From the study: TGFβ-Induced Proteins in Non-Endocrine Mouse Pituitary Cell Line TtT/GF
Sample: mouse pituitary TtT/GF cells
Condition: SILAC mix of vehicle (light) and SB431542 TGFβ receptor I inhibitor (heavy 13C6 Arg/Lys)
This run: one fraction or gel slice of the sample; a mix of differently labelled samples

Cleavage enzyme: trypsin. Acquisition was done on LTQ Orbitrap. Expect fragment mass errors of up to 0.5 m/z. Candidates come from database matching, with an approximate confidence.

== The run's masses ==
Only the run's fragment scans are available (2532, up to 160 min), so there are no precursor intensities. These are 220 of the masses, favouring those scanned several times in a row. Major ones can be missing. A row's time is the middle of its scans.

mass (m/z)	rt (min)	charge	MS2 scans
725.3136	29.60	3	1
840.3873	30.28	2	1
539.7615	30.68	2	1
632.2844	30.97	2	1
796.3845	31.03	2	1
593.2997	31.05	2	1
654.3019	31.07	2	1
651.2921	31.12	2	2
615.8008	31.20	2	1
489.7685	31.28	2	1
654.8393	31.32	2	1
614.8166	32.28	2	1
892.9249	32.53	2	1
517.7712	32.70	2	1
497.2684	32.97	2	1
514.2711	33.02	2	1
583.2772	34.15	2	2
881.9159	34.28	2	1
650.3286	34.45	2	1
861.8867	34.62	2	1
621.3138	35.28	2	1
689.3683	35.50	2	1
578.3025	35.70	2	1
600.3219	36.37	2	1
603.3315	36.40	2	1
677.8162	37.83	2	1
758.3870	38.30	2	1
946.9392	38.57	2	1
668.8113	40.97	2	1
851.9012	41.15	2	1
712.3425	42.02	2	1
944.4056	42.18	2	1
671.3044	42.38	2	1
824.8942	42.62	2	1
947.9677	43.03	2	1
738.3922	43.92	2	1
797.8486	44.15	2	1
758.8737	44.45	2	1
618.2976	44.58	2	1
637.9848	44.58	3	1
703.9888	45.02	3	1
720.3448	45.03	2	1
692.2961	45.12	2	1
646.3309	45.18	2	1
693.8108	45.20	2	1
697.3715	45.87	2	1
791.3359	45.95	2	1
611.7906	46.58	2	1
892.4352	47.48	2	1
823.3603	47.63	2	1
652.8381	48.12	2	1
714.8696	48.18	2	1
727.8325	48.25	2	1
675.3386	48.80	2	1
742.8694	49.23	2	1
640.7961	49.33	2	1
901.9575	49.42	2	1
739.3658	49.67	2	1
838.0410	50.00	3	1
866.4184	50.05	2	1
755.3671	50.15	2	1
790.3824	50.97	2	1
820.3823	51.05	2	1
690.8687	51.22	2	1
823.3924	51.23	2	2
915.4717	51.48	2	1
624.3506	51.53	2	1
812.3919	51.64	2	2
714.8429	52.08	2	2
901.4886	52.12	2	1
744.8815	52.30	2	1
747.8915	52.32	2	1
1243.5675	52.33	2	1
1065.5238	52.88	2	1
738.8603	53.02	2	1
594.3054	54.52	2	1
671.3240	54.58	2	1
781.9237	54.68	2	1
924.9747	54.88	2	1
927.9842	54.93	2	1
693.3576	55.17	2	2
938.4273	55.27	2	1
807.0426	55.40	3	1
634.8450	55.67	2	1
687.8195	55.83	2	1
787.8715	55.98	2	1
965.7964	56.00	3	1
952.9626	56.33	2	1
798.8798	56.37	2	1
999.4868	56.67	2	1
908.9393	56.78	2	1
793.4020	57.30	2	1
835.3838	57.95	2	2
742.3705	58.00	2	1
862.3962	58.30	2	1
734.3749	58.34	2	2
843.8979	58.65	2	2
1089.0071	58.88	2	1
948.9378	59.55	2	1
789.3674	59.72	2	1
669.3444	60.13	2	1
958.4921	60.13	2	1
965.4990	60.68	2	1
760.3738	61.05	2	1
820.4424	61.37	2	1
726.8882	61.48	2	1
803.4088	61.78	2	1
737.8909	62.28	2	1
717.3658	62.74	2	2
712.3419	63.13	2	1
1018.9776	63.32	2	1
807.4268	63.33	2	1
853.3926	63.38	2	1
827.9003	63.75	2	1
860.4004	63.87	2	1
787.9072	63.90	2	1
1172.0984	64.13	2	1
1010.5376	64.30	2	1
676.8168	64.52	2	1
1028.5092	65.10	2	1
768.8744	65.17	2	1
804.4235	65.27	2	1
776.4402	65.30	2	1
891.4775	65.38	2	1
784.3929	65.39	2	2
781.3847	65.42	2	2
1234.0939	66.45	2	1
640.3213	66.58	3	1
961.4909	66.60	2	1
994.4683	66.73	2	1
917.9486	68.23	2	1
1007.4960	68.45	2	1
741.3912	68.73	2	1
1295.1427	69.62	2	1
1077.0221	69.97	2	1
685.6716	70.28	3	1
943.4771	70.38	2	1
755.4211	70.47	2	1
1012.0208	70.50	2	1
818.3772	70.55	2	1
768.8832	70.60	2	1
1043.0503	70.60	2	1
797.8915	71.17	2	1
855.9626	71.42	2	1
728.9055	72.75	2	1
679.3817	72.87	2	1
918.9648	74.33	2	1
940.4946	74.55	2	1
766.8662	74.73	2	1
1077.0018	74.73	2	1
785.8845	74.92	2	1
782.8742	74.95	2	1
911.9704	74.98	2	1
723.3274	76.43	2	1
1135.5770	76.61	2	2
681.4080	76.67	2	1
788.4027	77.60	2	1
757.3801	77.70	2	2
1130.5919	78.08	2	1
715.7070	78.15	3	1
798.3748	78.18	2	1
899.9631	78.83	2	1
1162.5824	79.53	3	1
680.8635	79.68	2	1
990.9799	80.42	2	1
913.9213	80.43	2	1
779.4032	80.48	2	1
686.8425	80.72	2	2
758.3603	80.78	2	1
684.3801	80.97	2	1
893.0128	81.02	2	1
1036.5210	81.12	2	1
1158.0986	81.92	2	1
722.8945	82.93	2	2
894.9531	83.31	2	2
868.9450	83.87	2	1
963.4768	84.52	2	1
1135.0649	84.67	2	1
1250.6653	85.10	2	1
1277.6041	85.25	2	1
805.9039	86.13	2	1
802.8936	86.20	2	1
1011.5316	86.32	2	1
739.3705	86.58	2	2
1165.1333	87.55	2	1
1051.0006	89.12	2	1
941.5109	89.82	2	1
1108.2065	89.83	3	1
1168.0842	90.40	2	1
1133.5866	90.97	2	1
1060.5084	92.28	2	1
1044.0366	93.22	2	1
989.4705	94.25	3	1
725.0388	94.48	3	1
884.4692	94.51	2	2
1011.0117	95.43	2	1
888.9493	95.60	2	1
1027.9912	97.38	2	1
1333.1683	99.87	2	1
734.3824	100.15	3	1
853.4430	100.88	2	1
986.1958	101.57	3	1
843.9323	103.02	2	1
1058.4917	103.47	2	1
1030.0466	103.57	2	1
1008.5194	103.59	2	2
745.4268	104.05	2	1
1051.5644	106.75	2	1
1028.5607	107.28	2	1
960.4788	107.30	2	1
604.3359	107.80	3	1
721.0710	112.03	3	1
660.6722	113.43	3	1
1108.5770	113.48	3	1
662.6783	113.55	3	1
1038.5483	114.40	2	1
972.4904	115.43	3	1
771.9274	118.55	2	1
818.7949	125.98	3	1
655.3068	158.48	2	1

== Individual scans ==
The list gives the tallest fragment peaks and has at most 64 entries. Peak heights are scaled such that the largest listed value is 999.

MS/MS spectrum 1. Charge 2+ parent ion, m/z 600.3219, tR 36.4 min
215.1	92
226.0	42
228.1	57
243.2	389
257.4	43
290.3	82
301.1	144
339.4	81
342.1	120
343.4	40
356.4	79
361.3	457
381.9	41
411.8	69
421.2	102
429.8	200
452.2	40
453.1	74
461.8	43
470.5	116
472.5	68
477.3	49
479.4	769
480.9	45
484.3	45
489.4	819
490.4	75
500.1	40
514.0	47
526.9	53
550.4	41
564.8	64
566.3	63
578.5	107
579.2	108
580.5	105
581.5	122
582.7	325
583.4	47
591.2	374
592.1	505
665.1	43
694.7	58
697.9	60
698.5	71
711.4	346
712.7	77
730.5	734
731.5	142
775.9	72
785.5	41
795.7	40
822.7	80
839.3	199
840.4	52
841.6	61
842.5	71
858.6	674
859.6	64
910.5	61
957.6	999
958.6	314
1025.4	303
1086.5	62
Ion assignments: 290.3 -> y2 | 361.3 -> y3 | 489.4 -> y4 | 730.5 -> y6 | 858.6 -> y7 | 429.8 -> y7++ | 957.6 -> y8 | 479.4 -> y8++ | 243.2 -> b2 | 342.1 -> b3 | 711.4 -> b6 | 910.5 -> b8 | 580.5 -> b5-H2O | 581.5 -> b5-NH3 | 470.5 -> y8-H2O++ or b4 | 591.2 -> p-H2O++ | 490.4 -> y4 13C | 731.5 -> y6 13C | 859.6 -> y7 13C | 958.6 -> y8 13C
Best match: LEVQQLQADR
Estimated probability: 99%
Runners-up: none found

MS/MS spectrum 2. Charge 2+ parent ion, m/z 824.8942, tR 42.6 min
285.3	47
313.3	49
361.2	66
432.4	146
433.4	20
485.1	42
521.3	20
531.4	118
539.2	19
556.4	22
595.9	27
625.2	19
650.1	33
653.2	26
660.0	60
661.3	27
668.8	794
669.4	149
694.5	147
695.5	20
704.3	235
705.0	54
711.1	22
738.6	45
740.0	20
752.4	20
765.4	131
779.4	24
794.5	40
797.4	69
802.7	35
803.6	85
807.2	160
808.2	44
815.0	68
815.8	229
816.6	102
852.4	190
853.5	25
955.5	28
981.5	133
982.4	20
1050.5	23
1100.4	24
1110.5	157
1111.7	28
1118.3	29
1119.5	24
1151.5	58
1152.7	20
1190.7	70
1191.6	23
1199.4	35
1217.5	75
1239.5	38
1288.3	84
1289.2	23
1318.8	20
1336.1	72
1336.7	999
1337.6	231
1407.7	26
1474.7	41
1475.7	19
Ion assignments: 361.2 -> y3 | 432.4 -> y4 | 531.4 -> y5 | 694.5 -> y6 | 765.4 -> y7 | 852.4 -> y8 | 981.5 -> y9 | 1110.5 -> y10 | 1239.5 -> y11 | 1336.7 -> y12 | 668.8 -> y12++ | 1407.7 -> y13 | 704.3 -> y13++ | 313.3 -> b4 | 797.4 -> b8 | 955.5 -> b10 | 1217.5 -> b12 | 1474.7 -> b15 | 1318.8 -> y12-H2O | 521.3 -> b6-H2O | 779.4 -> b8-H2O | 1100.4 -> b11-H2O | 285.3 -> a4 | 815.8 -> p-H2O++ | 433.4 -> y4 13C | 695.5 -> y6 13C | 853.5 -> y8 13C | 982.4 -> y9 13C | 1111.7 -> y10 13C | 1337.6 -> y12 13C | 1475.7 -> b15 13C
Best match: LGAAPEEESAYVAGER
Estimated probability: 99%
Runners-up: none found

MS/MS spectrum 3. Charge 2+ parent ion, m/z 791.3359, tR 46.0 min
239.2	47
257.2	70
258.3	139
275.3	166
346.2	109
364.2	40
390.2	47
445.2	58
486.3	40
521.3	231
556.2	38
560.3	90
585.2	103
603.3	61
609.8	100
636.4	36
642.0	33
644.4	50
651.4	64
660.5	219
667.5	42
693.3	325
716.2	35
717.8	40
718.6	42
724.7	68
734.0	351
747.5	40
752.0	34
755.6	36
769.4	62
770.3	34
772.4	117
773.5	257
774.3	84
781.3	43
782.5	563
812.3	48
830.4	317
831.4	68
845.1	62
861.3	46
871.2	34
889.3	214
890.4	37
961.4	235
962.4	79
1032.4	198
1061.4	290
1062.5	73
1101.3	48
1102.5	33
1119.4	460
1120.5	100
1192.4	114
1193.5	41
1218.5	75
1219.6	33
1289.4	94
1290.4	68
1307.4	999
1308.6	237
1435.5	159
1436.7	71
Ion assignments: 275.3 -> y2 | 390.2 -> y3 | 521.3 -> y4 | 636.4 -> y5 | 693.3 -> y6 | 830.4 -> y7 | 961.4 -> y8 | 1032.4 -> y9 | 1119.4 -> y10 | 560.3 -> y10++ | 1218.5 -> y11 | 609.8 -> y11++ | 660.5 -> y12++ | 734.0 -> y13++ | 364.2 -> b3 | 889.3 -> b8 | 1061.4 -> b10 | 1192.4 -> b11 | 1307.4 -> b12 | 1435.5 -> b13 | 257.2 -> y2-H2O | 812.3 -> y7-H2O | 1101.3 -> y10-H2O | 346.2 -> b3-H2O | 445.2 -> b4-H2O | 603.3 -> b6-H2O | 1289.4 -> b12-H2O | 861.3 -> a8 | 782.5 -> p-H2O++ | 831.4 -> y7 13C | 890.4 -> b8 13C | 962.4 -> y8 13C | 1062.5 -> b10 13C | 1120.5 -> y10 13C | 1193.5 -> b11 13C | 1219.6 -> y11 13C | 1290.4 -> b12-H2O 13C | 1308.6 -> b12 13C
Best match: DFTVSAMHGDMDQK
Estimated probability: 99%
Runners-up: none found

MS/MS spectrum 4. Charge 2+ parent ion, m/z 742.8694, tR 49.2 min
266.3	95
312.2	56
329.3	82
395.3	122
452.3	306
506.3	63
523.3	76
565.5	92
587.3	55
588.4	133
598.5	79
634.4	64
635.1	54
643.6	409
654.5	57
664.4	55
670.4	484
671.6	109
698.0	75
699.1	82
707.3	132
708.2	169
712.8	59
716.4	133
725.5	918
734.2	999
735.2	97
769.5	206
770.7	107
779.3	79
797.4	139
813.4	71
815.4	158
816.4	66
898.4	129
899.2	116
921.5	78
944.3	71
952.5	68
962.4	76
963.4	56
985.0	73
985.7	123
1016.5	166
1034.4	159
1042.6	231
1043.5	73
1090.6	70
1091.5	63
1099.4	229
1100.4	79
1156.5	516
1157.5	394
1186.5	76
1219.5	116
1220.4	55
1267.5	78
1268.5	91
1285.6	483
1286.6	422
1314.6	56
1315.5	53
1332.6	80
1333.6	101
Ion assignments: 266.3 -> y2 | 395.3 -> y3 | 523.3 -> y4 | 670.4 -> y5 | 769.5 -> y6 | 898.4 -> y7 | 985.7 -> y8 | 1042.6 -> y9 | 1099.4 -> y10 | 1156.5 -> y11 | 1285.6 -> y12 | 643.6 -> y12++ | 707.3 -> y13++ | 329.3 -> b3 | 587.3 -> b7 | 716.4 -> b8 | 815.4 -> b9 | 962.4 -> b10 | 1090.6 -> b11 | 1219.5 -> b12 | 1332.6 -> b13 | 506.3 -> y4-NH3 | 1267.5 -> y12-H2O | 312.2 -> b3-NH3 | 797.4 -> b9-H2O | 944.3 -> b10-H2O | 1314.6 -> b13-H2O | 734.2 -> p-H2O++ | 816.4 -> b9 13C | 963.4 -> b10 13C | 1043.5 -> y9 13C | 1100.4 -> y10 13C | 1157.5 -> y11 13C | 1220.4 -> b12 13C | 1286.6 -> y12 13C
Best match: AQEGGGSEVFQELK[Label:13C(6)]
Estimated probability: 99%
Runners-up: none found

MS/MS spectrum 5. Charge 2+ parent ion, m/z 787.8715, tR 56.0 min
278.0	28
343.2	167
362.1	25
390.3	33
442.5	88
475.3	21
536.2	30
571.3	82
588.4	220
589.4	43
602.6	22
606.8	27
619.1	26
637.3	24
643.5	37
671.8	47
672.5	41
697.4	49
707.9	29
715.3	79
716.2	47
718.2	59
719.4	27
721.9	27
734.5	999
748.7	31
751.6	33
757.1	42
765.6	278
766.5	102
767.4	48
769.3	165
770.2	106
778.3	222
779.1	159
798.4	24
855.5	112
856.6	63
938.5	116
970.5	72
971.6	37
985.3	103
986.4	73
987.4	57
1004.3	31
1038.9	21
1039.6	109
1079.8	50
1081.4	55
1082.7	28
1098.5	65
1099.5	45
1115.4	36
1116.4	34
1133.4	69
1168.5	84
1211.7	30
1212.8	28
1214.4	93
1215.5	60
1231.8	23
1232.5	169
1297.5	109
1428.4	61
Ion assignments: 343.2 -> y3 | 442.5 -> y4 | 571.3 -> y5 | 734.5 -> y6 | 938.5 -> y8 | 1039.6 -> y9 | 1168.5 -> y10 | 1297.5 -> y11 | 278.0 -> b2 | 536.2 -> b4 | 637.3 -> b5 | 1004.3 -> b8 | 1133.4 -> b9 | 1232.5 -> b10 | 1428.4 -> b12 | 619.1 -> b5-H2O | 1115.4 -> b9-H2O | 1214.4 -> b10-H2O
Best match: YNEETFGYEVPVK
Estimated probability: 99%
Runners-up: none found

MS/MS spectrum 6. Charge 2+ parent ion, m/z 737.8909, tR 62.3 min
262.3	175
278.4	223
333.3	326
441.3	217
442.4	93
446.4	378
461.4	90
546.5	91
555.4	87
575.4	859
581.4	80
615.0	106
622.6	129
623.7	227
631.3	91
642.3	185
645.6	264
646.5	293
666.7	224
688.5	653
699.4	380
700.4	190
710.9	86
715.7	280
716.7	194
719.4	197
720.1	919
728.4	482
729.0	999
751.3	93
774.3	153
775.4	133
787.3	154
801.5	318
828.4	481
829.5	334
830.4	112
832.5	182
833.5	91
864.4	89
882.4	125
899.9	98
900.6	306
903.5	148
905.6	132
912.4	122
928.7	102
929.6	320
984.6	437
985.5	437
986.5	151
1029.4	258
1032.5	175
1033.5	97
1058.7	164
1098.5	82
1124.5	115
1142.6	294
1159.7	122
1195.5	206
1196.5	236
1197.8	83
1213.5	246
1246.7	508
Ion assignments: 262.3 -> y2 | 333.3 -> y3 | 446.4 -> y4 | 575.4 -> y5 | 688.5 -> y6 | 801.5 -> y7 | 929.6 -> y8 | 1058.7 -> y9 | 1159.7 -> y10 | 1246.7 -> y11 | 546.5 -> b5 | 787.3 -> b7 | 900.6 -> b8 | 1029.4 -> b9 | 1142.6 -> b10 | 1213.5 -> b11 | 882.4 -> b8-H2O | 1124.5 -> b10-H2O | 1195.5 -> b11-H2O | 1196.5 -> b11-NH3 | 729.0 -> p-H2O++
Best match: VESTEQLIEIASR
Estimated probability: 99%
Runners-up: none found

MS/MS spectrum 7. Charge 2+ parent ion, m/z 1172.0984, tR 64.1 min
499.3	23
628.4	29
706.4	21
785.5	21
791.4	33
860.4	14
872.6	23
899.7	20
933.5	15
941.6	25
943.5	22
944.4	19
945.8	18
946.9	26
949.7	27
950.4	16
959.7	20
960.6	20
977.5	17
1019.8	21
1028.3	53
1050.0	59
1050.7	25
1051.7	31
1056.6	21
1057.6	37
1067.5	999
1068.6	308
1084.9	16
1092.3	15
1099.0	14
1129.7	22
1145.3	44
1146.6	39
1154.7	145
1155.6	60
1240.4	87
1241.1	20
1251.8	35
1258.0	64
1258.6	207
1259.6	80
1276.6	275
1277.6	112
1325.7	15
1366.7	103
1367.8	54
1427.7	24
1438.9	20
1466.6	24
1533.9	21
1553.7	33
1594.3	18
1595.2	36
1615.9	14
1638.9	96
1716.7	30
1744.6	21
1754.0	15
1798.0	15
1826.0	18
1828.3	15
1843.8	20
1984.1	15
Ion assignments: 499.3 -> y4 | 785.5 -> y7 | 1067.5 -> y10 | 1251.8 -> y12 | 1366.7 -> y13 | 977.5 -> b9 | 1276.6 -> b12 | 960.6 -> b9-NH3 | 1145.3 -> b11-H2O | 1258.6 -> b12-H2O | 1427.7 -> b14-NH3 | 1068.6 -> y10 13C | 1277.6 -> b12 13C | 1367.8 -> y13 13C
Best match: TETITGFQVDAIPANGQTPVQR
Estimated probability: 99%
Runners-up: none found

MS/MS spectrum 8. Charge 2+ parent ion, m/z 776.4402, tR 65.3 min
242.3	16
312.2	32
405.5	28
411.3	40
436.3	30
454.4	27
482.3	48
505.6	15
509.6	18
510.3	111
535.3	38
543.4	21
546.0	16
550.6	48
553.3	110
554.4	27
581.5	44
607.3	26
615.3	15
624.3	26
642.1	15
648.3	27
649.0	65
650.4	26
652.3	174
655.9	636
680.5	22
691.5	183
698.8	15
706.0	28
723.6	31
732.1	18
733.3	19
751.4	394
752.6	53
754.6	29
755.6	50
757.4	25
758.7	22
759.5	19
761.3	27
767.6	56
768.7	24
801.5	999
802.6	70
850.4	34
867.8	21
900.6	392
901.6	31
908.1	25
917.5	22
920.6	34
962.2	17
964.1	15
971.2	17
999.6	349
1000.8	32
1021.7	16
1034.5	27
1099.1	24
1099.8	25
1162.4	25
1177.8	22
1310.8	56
Ion assignments: 801.5 -> y7 | 900.6 -> y8 | 999.6 -> y9 | 1310.8 -> y12 | 655.9 -> y12++ | 691.5 -> y13++ | 454.4 -> b5 | 553.3 -> b6 | 652.3 -> b7 | 751.4 -> b8 | 1177.8 -> b12 | 436.3 -> b5-H2O | 535.3 -> b6-H2O | 767.6 -> p-H2O++ | 554.4 -> b6 13C | 802.6 -> y7 13C | 901.6 -> y8 13C | 1000.8 -> y9 13C
Best match: VAAPDVVVPTLDTVR
Estimated probability: 99%
Runners-up: none found

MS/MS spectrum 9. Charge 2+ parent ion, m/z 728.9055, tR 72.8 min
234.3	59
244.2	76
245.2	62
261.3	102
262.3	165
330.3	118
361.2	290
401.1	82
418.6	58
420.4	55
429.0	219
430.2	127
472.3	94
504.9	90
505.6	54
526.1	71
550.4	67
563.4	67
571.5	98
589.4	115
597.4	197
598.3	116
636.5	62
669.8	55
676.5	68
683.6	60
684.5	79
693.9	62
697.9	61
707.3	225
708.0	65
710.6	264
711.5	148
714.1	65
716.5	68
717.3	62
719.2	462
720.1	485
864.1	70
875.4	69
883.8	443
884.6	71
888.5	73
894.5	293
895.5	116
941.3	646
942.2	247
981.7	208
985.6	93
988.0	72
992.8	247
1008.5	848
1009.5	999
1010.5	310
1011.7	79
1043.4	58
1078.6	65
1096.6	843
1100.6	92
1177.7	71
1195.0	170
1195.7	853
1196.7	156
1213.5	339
Ion assignments: 472.3 -> y4 | 571.5 -> y5 | 684.5 -> y6 | 894.5 -> y8 | 981.7 -> y9 | 1096.6 -> y10 | 1195.7 -> y11 | 262.3 -> b2 | 361.2 -> b3 | 563.4 -> b5 | 985.6 -> b9 | 1100.6 -> b10 | 1213.5 -> b11 | 1078.6 -> y10-H2O | 1177.7 -> y11-H2O | 589.4 -> y11-H2O++ | 234.3 -> a2 | 720.1 -> p-H2O++ | 895.5 -> y8 13C
Best match: NFVDSPIIVDIPK
Estimated probability: 99%
Runners-up: none found

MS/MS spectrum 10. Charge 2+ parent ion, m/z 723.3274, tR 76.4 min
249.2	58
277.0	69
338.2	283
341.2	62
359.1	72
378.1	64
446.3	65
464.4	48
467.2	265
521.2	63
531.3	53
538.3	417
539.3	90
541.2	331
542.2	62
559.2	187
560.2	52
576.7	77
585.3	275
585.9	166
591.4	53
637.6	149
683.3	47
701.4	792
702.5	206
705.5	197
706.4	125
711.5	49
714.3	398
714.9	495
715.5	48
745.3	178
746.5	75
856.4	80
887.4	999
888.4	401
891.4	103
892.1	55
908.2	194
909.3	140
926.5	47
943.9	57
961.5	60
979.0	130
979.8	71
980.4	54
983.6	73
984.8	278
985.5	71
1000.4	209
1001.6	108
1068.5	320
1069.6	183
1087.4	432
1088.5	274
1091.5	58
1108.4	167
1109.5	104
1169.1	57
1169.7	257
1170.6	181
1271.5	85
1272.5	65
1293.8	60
Ion assignments: 338.2 -> y2 | 467.2 -> y3 | 538.3 -> y4 | 701.4 -> y5 | 887.4 -> y6 | 1000.4 -> y7 | 1087.4 -> y8 | 637.6 -> y9++ | 359.1 -> b3 | 446.3 -> b4 | 559.2 -> b5 | 745.3 -> b6 | 1108.4 -> b9 | 1271.5 -> b10 | 521.2 -> y4-NH3 | 683.3 -> y5-H2O | 541.2 -> b5-H2O | 961.5 -> b8-H2O | 1091.5 -> b9-NH3 | 531.3 -> a5 | 714.3 -> p-H2O++ | 539.3 -> y4 13C | 560.2 -> b5 13C | 702.5 -> y5 13C | 746.5 -> b6 13C | 888.4 -> y6 13C | 1001.6 -> y7 13C | 1088.5 -> y8 13C | 1109.5 -> b9 13C | 1272.5 -> b10 13C
Best match: DGWSLWYAEYR
Estimated probability: 99%
Runners-up: none found

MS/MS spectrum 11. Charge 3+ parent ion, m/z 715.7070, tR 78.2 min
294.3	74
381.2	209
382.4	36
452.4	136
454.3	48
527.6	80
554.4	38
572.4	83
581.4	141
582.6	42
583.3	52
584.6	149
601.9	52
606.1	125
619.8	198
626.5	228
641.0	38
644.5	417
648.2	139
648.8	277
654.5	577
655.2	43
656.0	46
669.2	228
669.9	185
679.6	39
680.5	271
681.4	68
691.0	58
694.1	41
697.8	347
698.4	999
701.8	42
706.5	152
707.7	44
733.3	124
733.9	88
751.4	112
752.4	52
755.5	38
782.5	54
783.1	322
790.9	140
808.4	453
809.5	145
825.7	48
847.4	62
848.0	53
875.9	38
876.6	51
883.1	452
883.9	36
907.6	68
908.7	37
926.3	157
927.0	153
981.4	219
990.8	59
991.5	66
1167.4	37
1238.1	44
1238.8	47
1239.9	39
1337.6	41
Ion assignments: 294.3 -> y2 | 381.2 -> y3 | 452.4 -> y4 | 581.4 -> y5 | 680.5 -> y6 | 751.4 -> y7 | 808.4 -> y8 | 907.6 -> y9 | 454.3 -> y9++ | 825.7 -> y17++ | 875.9 -> y18++ | 981.4 -> y20++ | 583.3 -> b6 | 698.4 -> b7 | 584.6 -> b12++ | 1238.8 -> b13 | 619.8 -> b13++ | 1337.6 -> b14 | 697.8 -> b15++ | 783.1 -> b17++ | 883.1 -> b19++ | 733.3 -> b16++ or y7-H2O | 382.4 -> y3 13C | 582.6 -> y5 13C | 681.4 -> y6 13C | 752.4 -> y7 13C | 809.5 -> y8 13C | 908.7 -> y9 13C | 1239.9 -> b13 13C
Best match: LAPITSDPTEAAAVGAVEASFK
Estimated probability: 99%
Runners-up: none found

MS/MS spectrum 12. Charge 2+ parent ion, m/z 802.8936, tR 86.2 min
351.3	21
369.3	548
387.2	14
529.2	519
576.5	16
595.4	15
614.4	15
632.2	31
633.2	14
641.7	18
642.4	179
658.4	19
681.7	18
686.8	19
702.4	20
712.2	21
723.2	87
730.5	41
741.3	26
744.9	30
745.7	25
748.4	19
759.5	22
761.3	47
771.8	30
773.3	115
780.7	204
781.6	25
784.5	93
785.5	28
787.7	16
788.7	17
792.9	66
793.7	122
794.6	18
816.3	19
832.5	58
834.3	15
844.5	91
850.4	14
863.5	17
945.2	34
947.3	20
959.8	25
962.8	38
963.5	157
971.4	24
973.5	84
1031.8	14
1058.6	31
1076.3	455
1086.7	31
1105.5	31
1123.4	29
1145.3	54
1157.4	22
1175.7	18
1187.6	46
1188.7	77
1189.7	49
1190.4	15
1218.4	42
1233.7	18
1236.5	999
Ion assignments: 369.3 -> y3 | 529.2 -> y4 | 642.4 -> y5 | 773.3 -> y6 | 844.5 -> y7 | 973.5 -> y8 | 1086.7 -> y9 | 632.2 -> b5 | 761.3 -> b6 | 832.5 -> b7 | 963.5 -> b8 | 1076.3 -> b9 | 1236.5 -> b10 | 351.3 -> y3-H2O | 1058.6 -> b9-H2O | 793.7 -> p-H2O++ | 633.2 -> b5 13C
Best match: IEEFLEAMLC[Carbamidomethyl]PPR
Estimated probability: 99%
Runners-up: none found

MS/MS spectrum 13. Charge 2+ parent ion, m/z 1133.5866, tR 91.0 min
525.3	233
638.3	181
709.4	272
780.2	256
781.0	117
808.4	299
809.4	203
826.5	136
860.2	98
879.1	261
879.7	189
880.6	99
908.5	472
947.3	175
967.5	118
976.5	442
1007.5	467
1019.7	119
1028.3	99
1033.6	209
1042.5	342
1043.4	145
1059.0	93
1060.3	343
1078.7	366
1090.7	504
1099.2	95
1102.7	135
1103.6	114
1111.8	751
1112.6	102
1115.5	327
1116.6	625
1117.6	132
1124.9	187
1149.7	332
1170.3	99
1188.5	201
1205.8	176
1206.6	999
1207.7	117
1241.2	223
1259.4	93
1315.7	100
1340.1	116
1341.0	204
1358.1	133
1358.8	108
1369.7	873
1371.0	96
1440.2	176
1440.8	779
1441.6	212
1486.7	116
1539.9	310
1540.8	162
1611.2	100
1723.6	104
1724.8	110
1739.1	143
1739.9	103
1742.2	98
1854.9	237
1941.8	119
Ion assignments: 525.3 -> y5 | 709.4 -> y7 | 908.5 -> y9 | 1007.5 -> y10 | 1078.7 -> y11 | 1149.7 -> y12 | 1206.6 -> y13 | 1369.7 -> y14 | 1440.8 -> y15 | 1539.9 -> y16 | 1739.9 -> y18 | 976.5 -> y20++ | 1033.6 -> y21++ | 826.5 -> b8 | 1188.5 -> b12 | 1259.4 -> b13 | 1358.8 -> b14 | 1486.7 -> b15 | 967.5 -> y20-H2O++ | 638.3 -> b6-H2O | 808.4 -> b8-H2O | 1042.5 -> b10-H2O | 1854.9 -> y19 or b19 | 1124.9 -> p-H2O++ | 1207.7 -> y13 13C | 1540.8 -> y16 13C
Best match: SINPDEAVAYGAAVQAAILSGDK[Label:13C(6)]
Estimated probability: 99%
Runners-up: none found

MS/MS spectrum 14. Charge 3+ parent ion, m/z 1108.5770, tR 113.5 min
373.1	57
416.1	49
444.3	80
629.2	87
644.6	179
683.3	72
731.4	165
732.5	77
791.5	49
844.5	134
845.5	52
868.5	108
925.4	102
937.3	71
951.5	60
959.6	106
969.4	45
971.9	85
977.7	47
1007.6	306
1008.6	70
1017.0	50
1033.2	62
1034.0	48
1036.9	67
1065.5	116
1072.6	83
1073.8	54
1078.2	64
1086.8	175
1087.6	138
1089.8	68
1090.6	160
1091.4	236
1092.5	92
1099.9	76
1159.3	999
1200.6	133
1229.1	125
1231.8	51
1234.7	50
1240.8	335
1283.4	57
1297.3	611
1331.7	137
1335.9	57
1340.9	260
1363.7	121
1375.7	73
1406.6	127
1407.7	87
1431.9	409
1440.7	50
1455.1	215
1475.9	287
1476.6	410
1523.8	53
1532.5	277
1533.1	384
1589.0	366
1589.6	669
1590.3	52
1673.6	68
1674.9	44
Ion assignments: 373.1 -> y3 | 444.3 -> y4 | 644.6 -> y6 | 731.4 -> y7 | 844.5 -> y8 | 1007.6 -> y9 | 1234.7 -> y11 | 1363.7 -> y12 | 959.6 -> y18++ | 1200.6 -> y23++ | 1229.1 -> y24++ | 1455.1 -> y29++ | 416.1 -> b5 | 683.3 -> b8 | 925.4 -> b11 | 1406.6 -> b16 | 1159.3 -> b25++ | 1240.8 -> b26++ | 1297.3 -> b27++ | 1340.9 -> b28++ | 1440.7 -> b30++ | 1476.6 -> b31++ | 1533.1 -> b32++ | 1589.6 -> b33++ | 971.9 -> b22-H2O++ | 1231.8 -> b26-H2O++ | 1331.7 -> b28-H2O++ | 1431.9 -> b30-H2O++ | 1523.8 -> b32-H2O++ | 1091.4 -> a13 | 732.5 -> y7 13C | 845.5 -> y8 13C | 1008.6 -> y9 13C | 1407.7 -> b16 13C
Best match: LGGGMPGLGQGPPTDAPAVDTAEQVYISSLALLK
Estimated probability: 90%
Runners-up: none found

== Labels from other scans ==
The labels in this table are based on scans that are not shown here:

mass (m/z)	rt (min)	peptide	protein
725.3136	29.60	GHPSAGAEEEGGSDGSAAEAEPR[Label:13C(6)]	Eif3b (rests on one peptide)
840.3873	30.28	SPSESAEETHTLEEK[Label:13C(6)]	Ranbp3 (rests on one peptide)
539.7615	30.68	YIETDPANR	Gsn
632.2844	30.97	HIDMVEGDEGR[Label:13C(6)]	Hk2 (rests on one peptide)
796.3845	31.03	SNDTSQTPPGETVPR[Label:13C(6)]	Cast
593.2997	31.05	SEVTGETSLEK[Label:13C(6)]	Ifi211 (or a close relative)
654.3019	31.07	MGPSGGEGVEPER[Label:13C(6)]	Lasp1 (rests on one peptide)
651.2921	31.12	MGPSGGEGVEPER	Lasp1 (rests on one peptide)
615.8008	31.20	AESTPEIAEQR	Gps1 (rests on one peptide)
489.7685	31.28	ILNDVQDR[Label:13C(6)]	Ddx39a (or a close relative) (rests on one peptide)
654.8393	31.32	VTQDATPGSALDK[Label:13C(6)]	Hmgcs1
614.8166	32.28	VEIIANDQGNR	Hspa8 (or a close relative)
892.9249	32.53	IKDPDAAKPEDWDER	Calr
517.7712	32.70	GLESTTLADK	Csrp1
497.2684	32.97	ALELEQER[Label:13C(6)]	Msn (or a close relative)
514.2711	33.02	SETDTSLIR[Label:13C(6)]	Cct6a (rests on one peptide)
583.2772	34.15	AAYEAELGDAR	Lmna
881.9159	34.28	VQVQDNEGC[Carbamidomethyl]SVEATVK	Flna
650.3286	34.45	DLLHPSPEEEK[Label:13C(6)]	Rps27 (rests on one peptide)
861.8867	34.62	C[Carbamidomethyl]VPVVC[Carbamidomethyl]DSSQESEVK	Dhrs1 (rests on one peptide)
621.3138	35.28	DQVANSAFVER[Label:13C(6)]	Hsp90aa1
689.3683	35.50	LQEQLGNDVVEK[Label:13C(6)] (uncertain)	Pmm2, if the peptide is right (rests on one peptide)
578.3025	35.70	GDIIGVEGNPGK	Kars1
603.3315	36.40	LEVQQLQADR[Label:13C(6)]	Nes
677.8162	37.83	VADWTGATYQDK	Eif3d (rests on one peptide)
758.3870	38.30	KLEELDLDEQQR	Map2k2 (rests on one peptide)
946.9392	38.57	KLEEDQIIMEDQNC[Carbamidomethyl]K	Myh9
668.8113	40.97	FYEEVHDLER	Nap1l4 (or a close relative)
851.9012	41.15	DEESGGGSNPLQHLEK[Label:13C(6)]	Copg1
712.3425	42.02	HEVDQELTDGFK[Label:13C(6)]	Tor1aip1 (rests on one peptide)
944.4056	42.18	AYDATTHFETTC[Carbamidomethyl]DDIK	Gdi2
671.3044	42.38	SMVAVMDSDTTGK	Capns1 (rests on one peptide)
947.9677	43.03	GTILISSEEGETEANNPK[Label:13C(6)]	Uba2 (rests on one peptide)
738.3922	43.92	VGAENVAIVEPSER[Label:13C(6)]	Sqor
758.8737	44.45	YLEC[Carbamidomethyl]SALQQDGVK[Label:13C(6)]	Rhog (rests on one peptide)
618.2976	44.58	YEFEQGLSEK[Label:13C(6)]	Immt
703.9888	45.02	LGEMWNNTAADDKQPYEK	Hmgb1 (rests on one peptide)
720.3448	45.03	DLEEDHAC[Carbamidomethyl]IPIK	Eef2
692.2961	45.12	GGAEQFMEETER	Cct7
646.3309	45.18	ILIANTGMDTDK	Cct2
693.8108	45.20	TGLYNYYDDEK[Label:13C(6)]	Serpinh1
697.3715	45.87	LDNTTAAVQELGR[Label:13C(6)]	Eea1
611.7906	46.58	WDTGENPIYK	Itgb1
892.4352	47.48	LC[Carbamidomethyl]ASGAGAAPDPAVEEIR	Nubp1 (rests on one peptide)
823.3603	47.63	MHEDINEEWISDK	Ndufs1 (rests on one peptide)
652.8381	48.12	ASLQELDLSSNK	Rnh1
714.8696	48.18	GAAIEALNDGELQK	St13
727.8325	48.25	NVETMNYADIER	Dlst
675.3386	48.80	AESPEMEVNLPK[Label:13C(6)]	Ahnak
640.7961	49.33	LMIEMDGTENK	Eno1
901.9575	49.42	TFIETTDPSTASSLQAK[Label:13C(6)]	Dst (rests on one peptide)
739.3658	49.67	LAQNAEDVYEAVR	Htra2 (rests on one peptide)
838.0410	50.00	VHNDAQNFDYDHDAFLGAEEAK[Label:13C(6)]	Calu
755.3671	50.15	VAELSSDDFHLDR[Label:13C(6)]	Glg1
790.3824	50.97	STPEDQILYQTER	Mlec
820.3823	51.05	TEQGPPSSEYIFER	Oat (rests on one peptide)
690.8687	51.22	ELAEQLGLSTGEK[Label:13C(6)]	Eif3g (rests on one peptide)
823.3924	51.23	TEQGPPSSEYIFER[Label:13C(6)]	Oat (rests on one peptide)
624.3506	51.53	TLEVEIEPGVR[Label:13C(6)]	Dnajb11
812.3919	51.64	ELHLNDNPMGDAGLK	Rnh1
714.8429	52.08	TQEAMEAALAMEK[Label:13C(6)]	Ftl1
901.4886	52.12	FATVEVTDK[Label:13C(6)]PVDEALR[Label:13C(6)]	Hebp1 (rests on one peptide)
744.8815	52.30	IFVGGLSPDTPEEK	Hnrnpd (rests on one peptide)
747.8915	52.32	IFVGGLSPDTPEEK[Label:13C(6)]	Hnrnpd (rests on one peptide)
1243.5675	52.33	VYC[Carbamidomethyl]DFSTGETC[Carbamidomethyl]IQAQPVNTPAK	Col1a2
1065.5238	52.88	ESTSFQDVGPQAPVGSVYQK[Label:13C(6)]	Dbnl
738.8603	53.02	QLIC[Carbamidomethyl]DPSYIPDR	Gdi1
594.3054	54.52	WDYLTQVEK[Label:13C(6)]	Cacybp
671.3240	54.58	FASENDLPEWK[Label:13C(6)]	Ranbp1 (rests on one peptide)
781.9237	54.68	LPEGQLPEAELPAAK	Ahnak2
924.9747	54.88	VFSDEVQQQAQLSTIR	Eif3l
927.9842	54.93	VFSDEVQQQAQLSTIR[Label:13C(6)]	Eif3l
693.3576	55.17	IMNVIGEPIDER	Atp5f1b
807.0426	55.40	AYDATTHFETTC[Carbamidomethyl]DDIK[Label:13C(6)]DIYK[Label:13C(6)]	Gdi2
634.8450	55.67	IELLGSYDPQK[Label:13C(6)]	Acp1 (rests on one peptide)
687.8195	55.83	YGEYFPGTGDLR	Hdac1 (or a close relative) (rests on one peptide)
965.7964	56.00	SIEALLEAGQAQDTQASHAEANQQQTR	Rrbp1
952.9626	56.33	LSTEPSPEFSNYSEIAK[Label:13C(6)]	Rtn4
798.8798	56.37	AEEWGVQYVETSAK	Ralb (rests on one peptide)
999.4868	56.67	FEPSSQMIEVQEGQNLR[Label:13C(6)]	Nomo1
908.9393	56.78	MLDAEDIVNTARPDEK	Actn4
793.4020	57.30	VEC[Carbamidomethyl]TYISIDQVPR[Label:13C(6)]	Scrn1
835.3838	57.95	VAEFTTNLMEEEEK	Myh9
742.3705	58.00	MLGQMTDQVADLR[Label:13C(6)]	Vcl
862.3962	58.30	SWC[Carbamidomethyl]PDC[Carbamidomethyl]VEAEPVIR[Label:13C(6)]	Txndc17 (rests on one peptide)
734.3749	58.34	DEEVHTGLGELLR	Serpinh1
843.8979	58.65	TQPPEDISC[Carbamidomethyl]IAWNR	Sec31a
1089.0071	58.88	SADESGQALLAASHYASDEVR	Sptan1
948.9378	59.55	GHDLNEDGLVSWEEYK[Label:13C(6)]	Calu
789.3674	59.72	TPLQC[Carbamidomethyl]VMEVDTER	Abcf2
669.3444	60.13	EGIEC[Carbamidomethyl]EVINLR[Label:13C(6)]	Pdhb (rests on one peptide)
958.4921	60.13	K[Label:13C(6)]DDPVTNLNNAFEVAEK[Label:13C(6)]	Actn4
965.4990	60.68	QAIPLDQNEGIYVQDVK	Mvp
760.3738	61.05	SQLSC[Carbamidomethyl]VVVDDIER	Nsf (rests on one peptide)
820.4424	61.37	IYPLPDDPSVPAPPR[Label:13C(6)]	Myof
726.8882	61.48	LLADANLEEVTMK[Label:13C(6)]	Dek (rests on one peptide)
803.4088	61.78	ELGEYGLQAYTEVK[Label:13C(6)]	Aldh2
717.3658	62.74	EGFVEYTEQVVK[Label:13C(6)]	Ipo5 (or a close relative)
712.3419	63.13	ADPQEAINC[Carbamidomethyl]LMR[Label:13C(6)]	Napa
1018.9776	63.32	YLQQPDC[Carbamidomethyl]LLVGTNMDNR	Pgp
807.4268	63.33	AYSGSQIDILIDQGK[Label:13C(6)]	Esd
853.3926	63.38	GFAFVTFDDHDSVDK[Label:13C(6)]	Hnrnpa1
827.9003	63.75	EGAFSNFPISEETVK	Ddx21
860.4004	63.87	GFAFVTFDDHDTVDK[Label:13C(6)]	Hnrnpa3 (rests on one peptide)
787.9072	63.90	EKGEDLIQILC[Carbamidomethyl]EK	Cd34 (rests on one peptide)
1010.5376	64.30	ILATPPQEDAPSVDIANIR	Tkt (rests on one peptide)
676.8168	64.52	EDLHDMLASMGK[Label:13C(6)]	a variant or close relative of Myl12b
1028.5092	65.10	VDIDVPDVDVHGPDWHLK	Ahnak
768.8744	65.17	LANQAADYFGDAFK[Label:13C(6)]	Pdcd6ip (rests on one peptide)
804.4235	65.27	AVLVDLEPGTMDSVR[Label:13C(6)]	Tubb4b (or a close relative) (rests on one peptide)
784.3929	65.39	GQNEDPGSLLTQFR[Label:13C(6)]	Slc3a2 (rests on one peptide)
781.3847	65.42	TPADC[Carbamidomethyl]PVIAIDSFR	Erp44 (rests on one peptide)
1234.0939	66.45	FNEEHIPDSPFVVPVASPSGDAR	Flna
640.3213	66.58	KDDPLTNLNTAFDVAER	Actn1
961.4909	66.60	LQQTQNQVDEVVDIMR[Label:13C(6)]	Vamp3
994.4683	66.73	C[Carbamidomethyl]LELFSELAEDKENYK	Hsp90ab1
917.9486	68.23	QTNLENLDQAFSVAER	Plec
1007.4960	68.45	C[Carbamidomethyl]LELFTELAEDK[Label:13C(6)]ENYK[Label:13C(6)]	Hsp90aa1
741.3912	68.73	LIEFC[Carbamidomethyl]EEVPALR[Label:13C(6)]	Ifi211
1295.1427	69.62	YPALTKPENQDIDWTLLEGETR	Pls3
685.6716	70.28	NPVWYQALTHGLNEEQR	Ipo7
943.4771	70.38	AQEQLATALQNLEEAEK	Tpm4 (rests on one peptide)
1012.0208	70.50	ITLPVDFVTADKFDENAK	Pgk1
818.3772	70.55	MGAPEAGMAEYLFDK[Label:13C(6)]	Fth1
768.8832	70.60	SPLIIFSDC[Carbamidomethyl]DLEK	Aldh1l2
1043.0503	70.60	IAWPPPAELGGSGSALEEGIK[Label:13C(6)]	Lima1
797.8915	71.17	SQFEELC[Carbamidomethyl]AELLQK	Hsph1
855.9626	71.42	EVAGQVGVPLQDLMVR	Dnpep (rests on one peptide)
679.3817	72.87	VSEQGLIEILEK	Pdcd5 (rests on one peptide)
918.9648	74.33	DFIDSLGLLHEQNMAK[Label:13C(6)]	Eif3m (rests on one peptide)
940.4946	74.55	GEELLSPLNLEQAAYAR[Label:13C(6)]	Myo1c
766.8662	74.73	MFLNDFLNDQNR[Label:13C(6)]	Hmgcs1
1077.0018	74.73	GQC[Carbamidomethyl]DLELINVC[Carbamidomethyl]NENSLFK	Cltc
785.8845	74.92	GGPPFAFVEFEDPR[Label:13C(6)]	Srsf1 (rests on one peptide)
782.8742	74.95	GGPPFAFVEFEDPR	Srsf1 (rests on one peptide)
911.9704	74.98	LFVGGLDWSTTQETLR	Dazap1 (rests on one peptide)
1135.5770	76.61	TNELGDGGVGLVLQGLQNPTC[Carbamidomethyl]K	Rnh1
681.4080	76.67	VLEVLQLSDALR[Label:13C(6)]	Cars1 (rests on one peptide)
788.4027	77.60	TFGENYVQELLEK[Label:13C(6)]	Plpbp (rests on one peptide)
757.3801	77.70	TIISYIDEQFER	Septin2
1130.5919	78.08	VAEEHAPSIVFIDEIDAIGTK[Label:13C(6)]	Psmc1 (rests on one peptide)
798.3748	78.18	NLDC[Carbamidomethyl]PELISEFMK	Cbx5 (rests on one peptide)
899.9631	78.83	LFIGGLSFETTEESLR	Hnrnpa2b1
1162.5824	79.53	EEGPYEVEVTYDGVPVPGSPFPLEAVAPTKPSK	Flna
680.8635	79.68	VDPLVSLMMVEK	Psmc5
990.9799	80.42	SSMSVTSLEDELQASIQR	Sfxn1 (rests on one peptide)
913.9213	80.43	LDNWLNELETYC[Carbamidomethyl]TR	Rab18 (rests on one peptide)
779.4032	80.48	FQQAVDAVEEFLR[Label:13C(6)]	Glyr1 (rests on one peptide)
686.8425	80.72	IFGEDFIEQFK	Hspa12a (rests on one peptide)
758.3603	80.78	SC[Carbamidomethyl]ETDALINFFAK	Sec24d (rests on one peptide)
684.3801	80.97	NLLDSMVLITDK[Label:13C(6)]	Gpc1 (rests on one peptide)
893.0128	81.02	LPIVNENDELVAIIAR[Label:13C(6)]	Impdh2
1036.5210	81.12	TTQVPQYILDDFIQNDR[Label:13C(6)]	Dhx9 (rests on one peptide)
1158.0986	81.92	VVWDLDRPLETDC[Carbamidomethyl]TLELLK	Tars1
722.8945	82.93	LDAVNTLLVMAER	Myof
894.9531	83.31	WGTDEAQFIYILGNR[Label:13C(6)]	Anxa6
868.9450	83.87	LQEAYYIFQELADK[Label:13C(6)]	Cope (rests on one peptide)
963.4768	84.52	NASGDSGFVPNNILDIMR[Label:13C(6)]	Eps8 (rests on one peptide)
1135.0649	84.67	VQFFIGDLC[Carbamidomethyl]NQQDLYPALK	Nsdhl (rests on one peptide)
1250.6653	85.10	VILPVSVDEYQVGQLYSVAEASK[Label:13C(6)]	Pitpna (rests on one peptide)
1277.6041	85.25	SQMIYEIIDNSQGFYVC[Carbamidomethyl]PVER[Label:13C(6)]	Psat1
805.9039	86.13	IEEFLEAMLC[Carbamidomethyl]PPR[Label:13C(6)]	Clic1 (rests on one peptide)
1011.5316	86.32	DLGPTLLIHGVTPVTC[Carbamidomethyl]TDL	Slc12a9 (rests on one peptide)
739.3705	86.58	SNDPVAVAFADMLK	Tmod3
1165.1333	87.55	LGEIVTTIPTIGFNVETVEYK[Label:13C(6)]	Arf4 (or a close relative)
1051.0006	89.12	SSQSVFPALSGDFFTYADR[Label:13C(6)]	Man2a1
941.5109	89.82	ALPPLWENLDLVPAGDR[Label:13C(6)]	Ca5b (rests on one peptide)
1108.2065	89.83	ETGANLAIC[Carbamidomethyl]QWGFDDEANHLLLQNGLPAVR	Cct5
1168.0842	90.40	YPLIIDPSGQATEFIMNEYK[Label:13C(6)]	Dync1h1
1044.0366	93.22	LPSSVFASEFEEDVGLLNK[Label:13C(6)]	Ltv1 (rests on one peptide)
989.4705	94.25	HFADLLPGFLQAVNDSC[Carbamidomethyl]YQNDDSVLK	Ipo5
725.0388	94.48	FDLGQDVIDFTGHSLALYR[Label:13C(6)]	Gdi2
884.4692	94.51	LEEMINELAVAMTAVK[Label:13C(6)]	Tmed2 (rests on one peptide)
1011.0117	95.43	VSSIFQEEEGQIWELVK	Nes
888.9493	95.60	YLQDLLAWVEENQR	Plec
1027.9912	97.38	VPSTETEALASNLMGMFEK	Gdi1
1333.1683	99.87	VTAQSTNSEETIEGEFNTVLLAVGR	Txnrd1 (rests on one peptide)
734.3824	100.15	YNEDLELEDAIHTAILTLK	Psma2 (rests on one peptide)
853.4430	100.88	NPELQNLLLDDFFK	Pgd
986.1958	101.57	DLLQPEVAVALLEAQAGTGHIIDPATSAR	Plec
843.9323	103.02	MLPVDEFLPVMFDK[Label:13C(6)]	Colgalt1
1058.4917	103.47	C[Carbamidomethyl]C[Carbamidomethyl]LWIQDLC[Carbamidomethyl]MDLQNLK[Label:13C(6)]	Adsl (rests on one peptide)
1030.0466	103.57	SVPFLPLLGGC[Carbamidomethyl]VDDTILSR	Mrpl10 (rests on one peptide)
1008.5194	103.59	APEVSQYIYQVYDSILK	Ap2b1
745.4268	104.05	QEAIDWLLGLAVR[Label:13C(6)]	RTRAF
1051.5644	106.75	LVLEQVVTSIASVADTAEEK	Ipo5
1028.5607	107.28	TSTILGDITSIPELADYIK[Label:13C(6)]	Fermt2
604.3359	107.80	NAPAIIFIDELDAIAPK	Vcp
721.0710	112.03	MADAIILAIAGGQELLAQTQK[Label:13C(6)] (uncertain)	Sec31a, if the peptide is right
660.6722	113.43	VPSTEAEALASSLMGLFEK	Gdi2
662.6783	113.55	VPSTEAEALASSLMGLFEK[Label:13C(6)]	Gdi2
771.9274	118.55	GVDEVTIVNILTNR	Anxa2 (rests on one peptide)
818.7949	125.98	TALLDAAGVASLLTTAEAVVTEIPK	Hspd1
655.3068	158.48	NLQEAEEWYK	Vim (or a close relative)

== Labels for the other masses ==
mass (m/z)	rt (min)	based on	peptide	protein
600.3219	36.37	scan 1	LEVQQLQADR	Nes
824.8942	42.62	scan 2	LGAAPEEESAYVAGER	Nsfl1c
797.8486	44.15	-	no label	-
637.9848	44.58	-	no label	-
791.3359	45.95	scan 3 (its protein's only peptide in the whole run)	DFTVSAMHGDMDQK	Eif4a1 (rests on one peptide)
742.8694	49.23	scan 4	AQEGGGSEVFQELK[Label:13C(6)]	Fam98a
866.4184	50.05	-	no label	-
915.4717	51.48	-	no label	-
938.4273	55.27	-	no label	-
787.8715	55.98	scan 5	YNEETFGYEVPVK	Mlec
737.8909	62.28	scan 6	VESTEQLIEIASR	Lamc1
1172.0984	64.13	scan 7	TETITGFQVDAIPANGQTPVQR	Fn1
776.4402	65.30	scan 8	VAAPDVVVPTLDTVR	Dync1h1
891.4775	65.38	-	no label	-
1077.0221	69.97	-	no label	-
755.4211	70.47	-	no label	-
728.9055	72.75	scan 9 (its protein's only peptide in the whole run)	NFVDSPIIVDIPK	Gba1 (rests on one peptide)
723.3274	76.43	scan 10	DGWSLWYAEYR	Eef1g
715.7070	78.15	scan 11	LAPITSDPTEAAAVGAVEASFK	Pkm
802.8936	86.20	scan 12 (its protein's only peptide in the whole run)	IEEFLEAMLC[Carbamidomethyl]PPR	Clic1 (rests on one peptide)
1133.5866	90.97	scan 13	SINPDEAVAYGAAVQAAILSGDK[Label:13C(6)]	Hspa8
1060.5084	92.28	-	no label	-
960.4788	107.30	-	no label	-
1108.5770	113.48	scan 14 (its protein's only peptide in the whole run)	LGGGMPGLGQGPPTDAPAVDTAEQVYISSLALLK	Psmd14 (rests on one peptide)
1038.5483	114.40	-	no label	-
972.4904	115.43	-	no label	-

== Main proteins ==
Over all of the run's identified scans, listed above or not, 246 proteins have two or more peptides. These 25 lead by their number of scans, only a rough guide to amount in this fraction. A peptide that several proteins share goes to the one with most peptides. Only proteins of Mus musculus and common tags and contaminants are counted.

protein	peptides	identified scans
Actin, cytoplasmic 2 (Actg1, P63260) (or a close relative)	3	160
Vimentin (Vim, P20152)	9	102
Pyruvate kinase PKM (Pkm, P52480)	4	56
Plectin (Plec, Q9QXS1)	27	42
Alpha-enolase (Eno1, P17182)	3	34
Myosin-9 (Myh9, Q8VDD5)	16	33
Filamin-A (Flna, Q8BTM8)	14	27
AHNAK nucleoprotein (Ahnak, E9Q616)	16	26
Nestin (Nes, Q6P5H2)	10	20
Elongation factor 2 (Eef2, P58252)	8	16
Fibronectin (Fn1, P11276)	7	16
Alpha-actinin-4 (Actn4, P57780)	6	15
Annexin A1 (Anxa1, P10107)	2	15
Spectrin alpha chain, non-erythrocytic 1 (Sptan1, P16546)	9	14
Spectrin beta chain, non-erythrocytic 1 (Sptbn1, Q62261)	8	13
Ribonuclease inhibitor (Rnh1, Q91VI7)	7	13
Alpha-actinin-1 (Actn1, Q7TPR4)	7	12
Transitional endoplasmic reticulum ATPase (Vcp, Q01853)	7	12
Prelamin-A/C (Lmna, P48678)	5	12
60 kDa heat shock protein, mitochondrial (Hspd1, P63038)	4	12
Fatty acid synthase (Fasn, P19096)	7	11
Hypoxia up-regulated protein 1 (Hyou1, Q9JKR6)	6	11
Elongation factor 1-alpha 1 (Eef1a1, P10126)	3	11
Importin-5 (Ipo5, Q8BKC5)	6	10
Protein disulfide-isomerase (P4hb, P09103)	2	10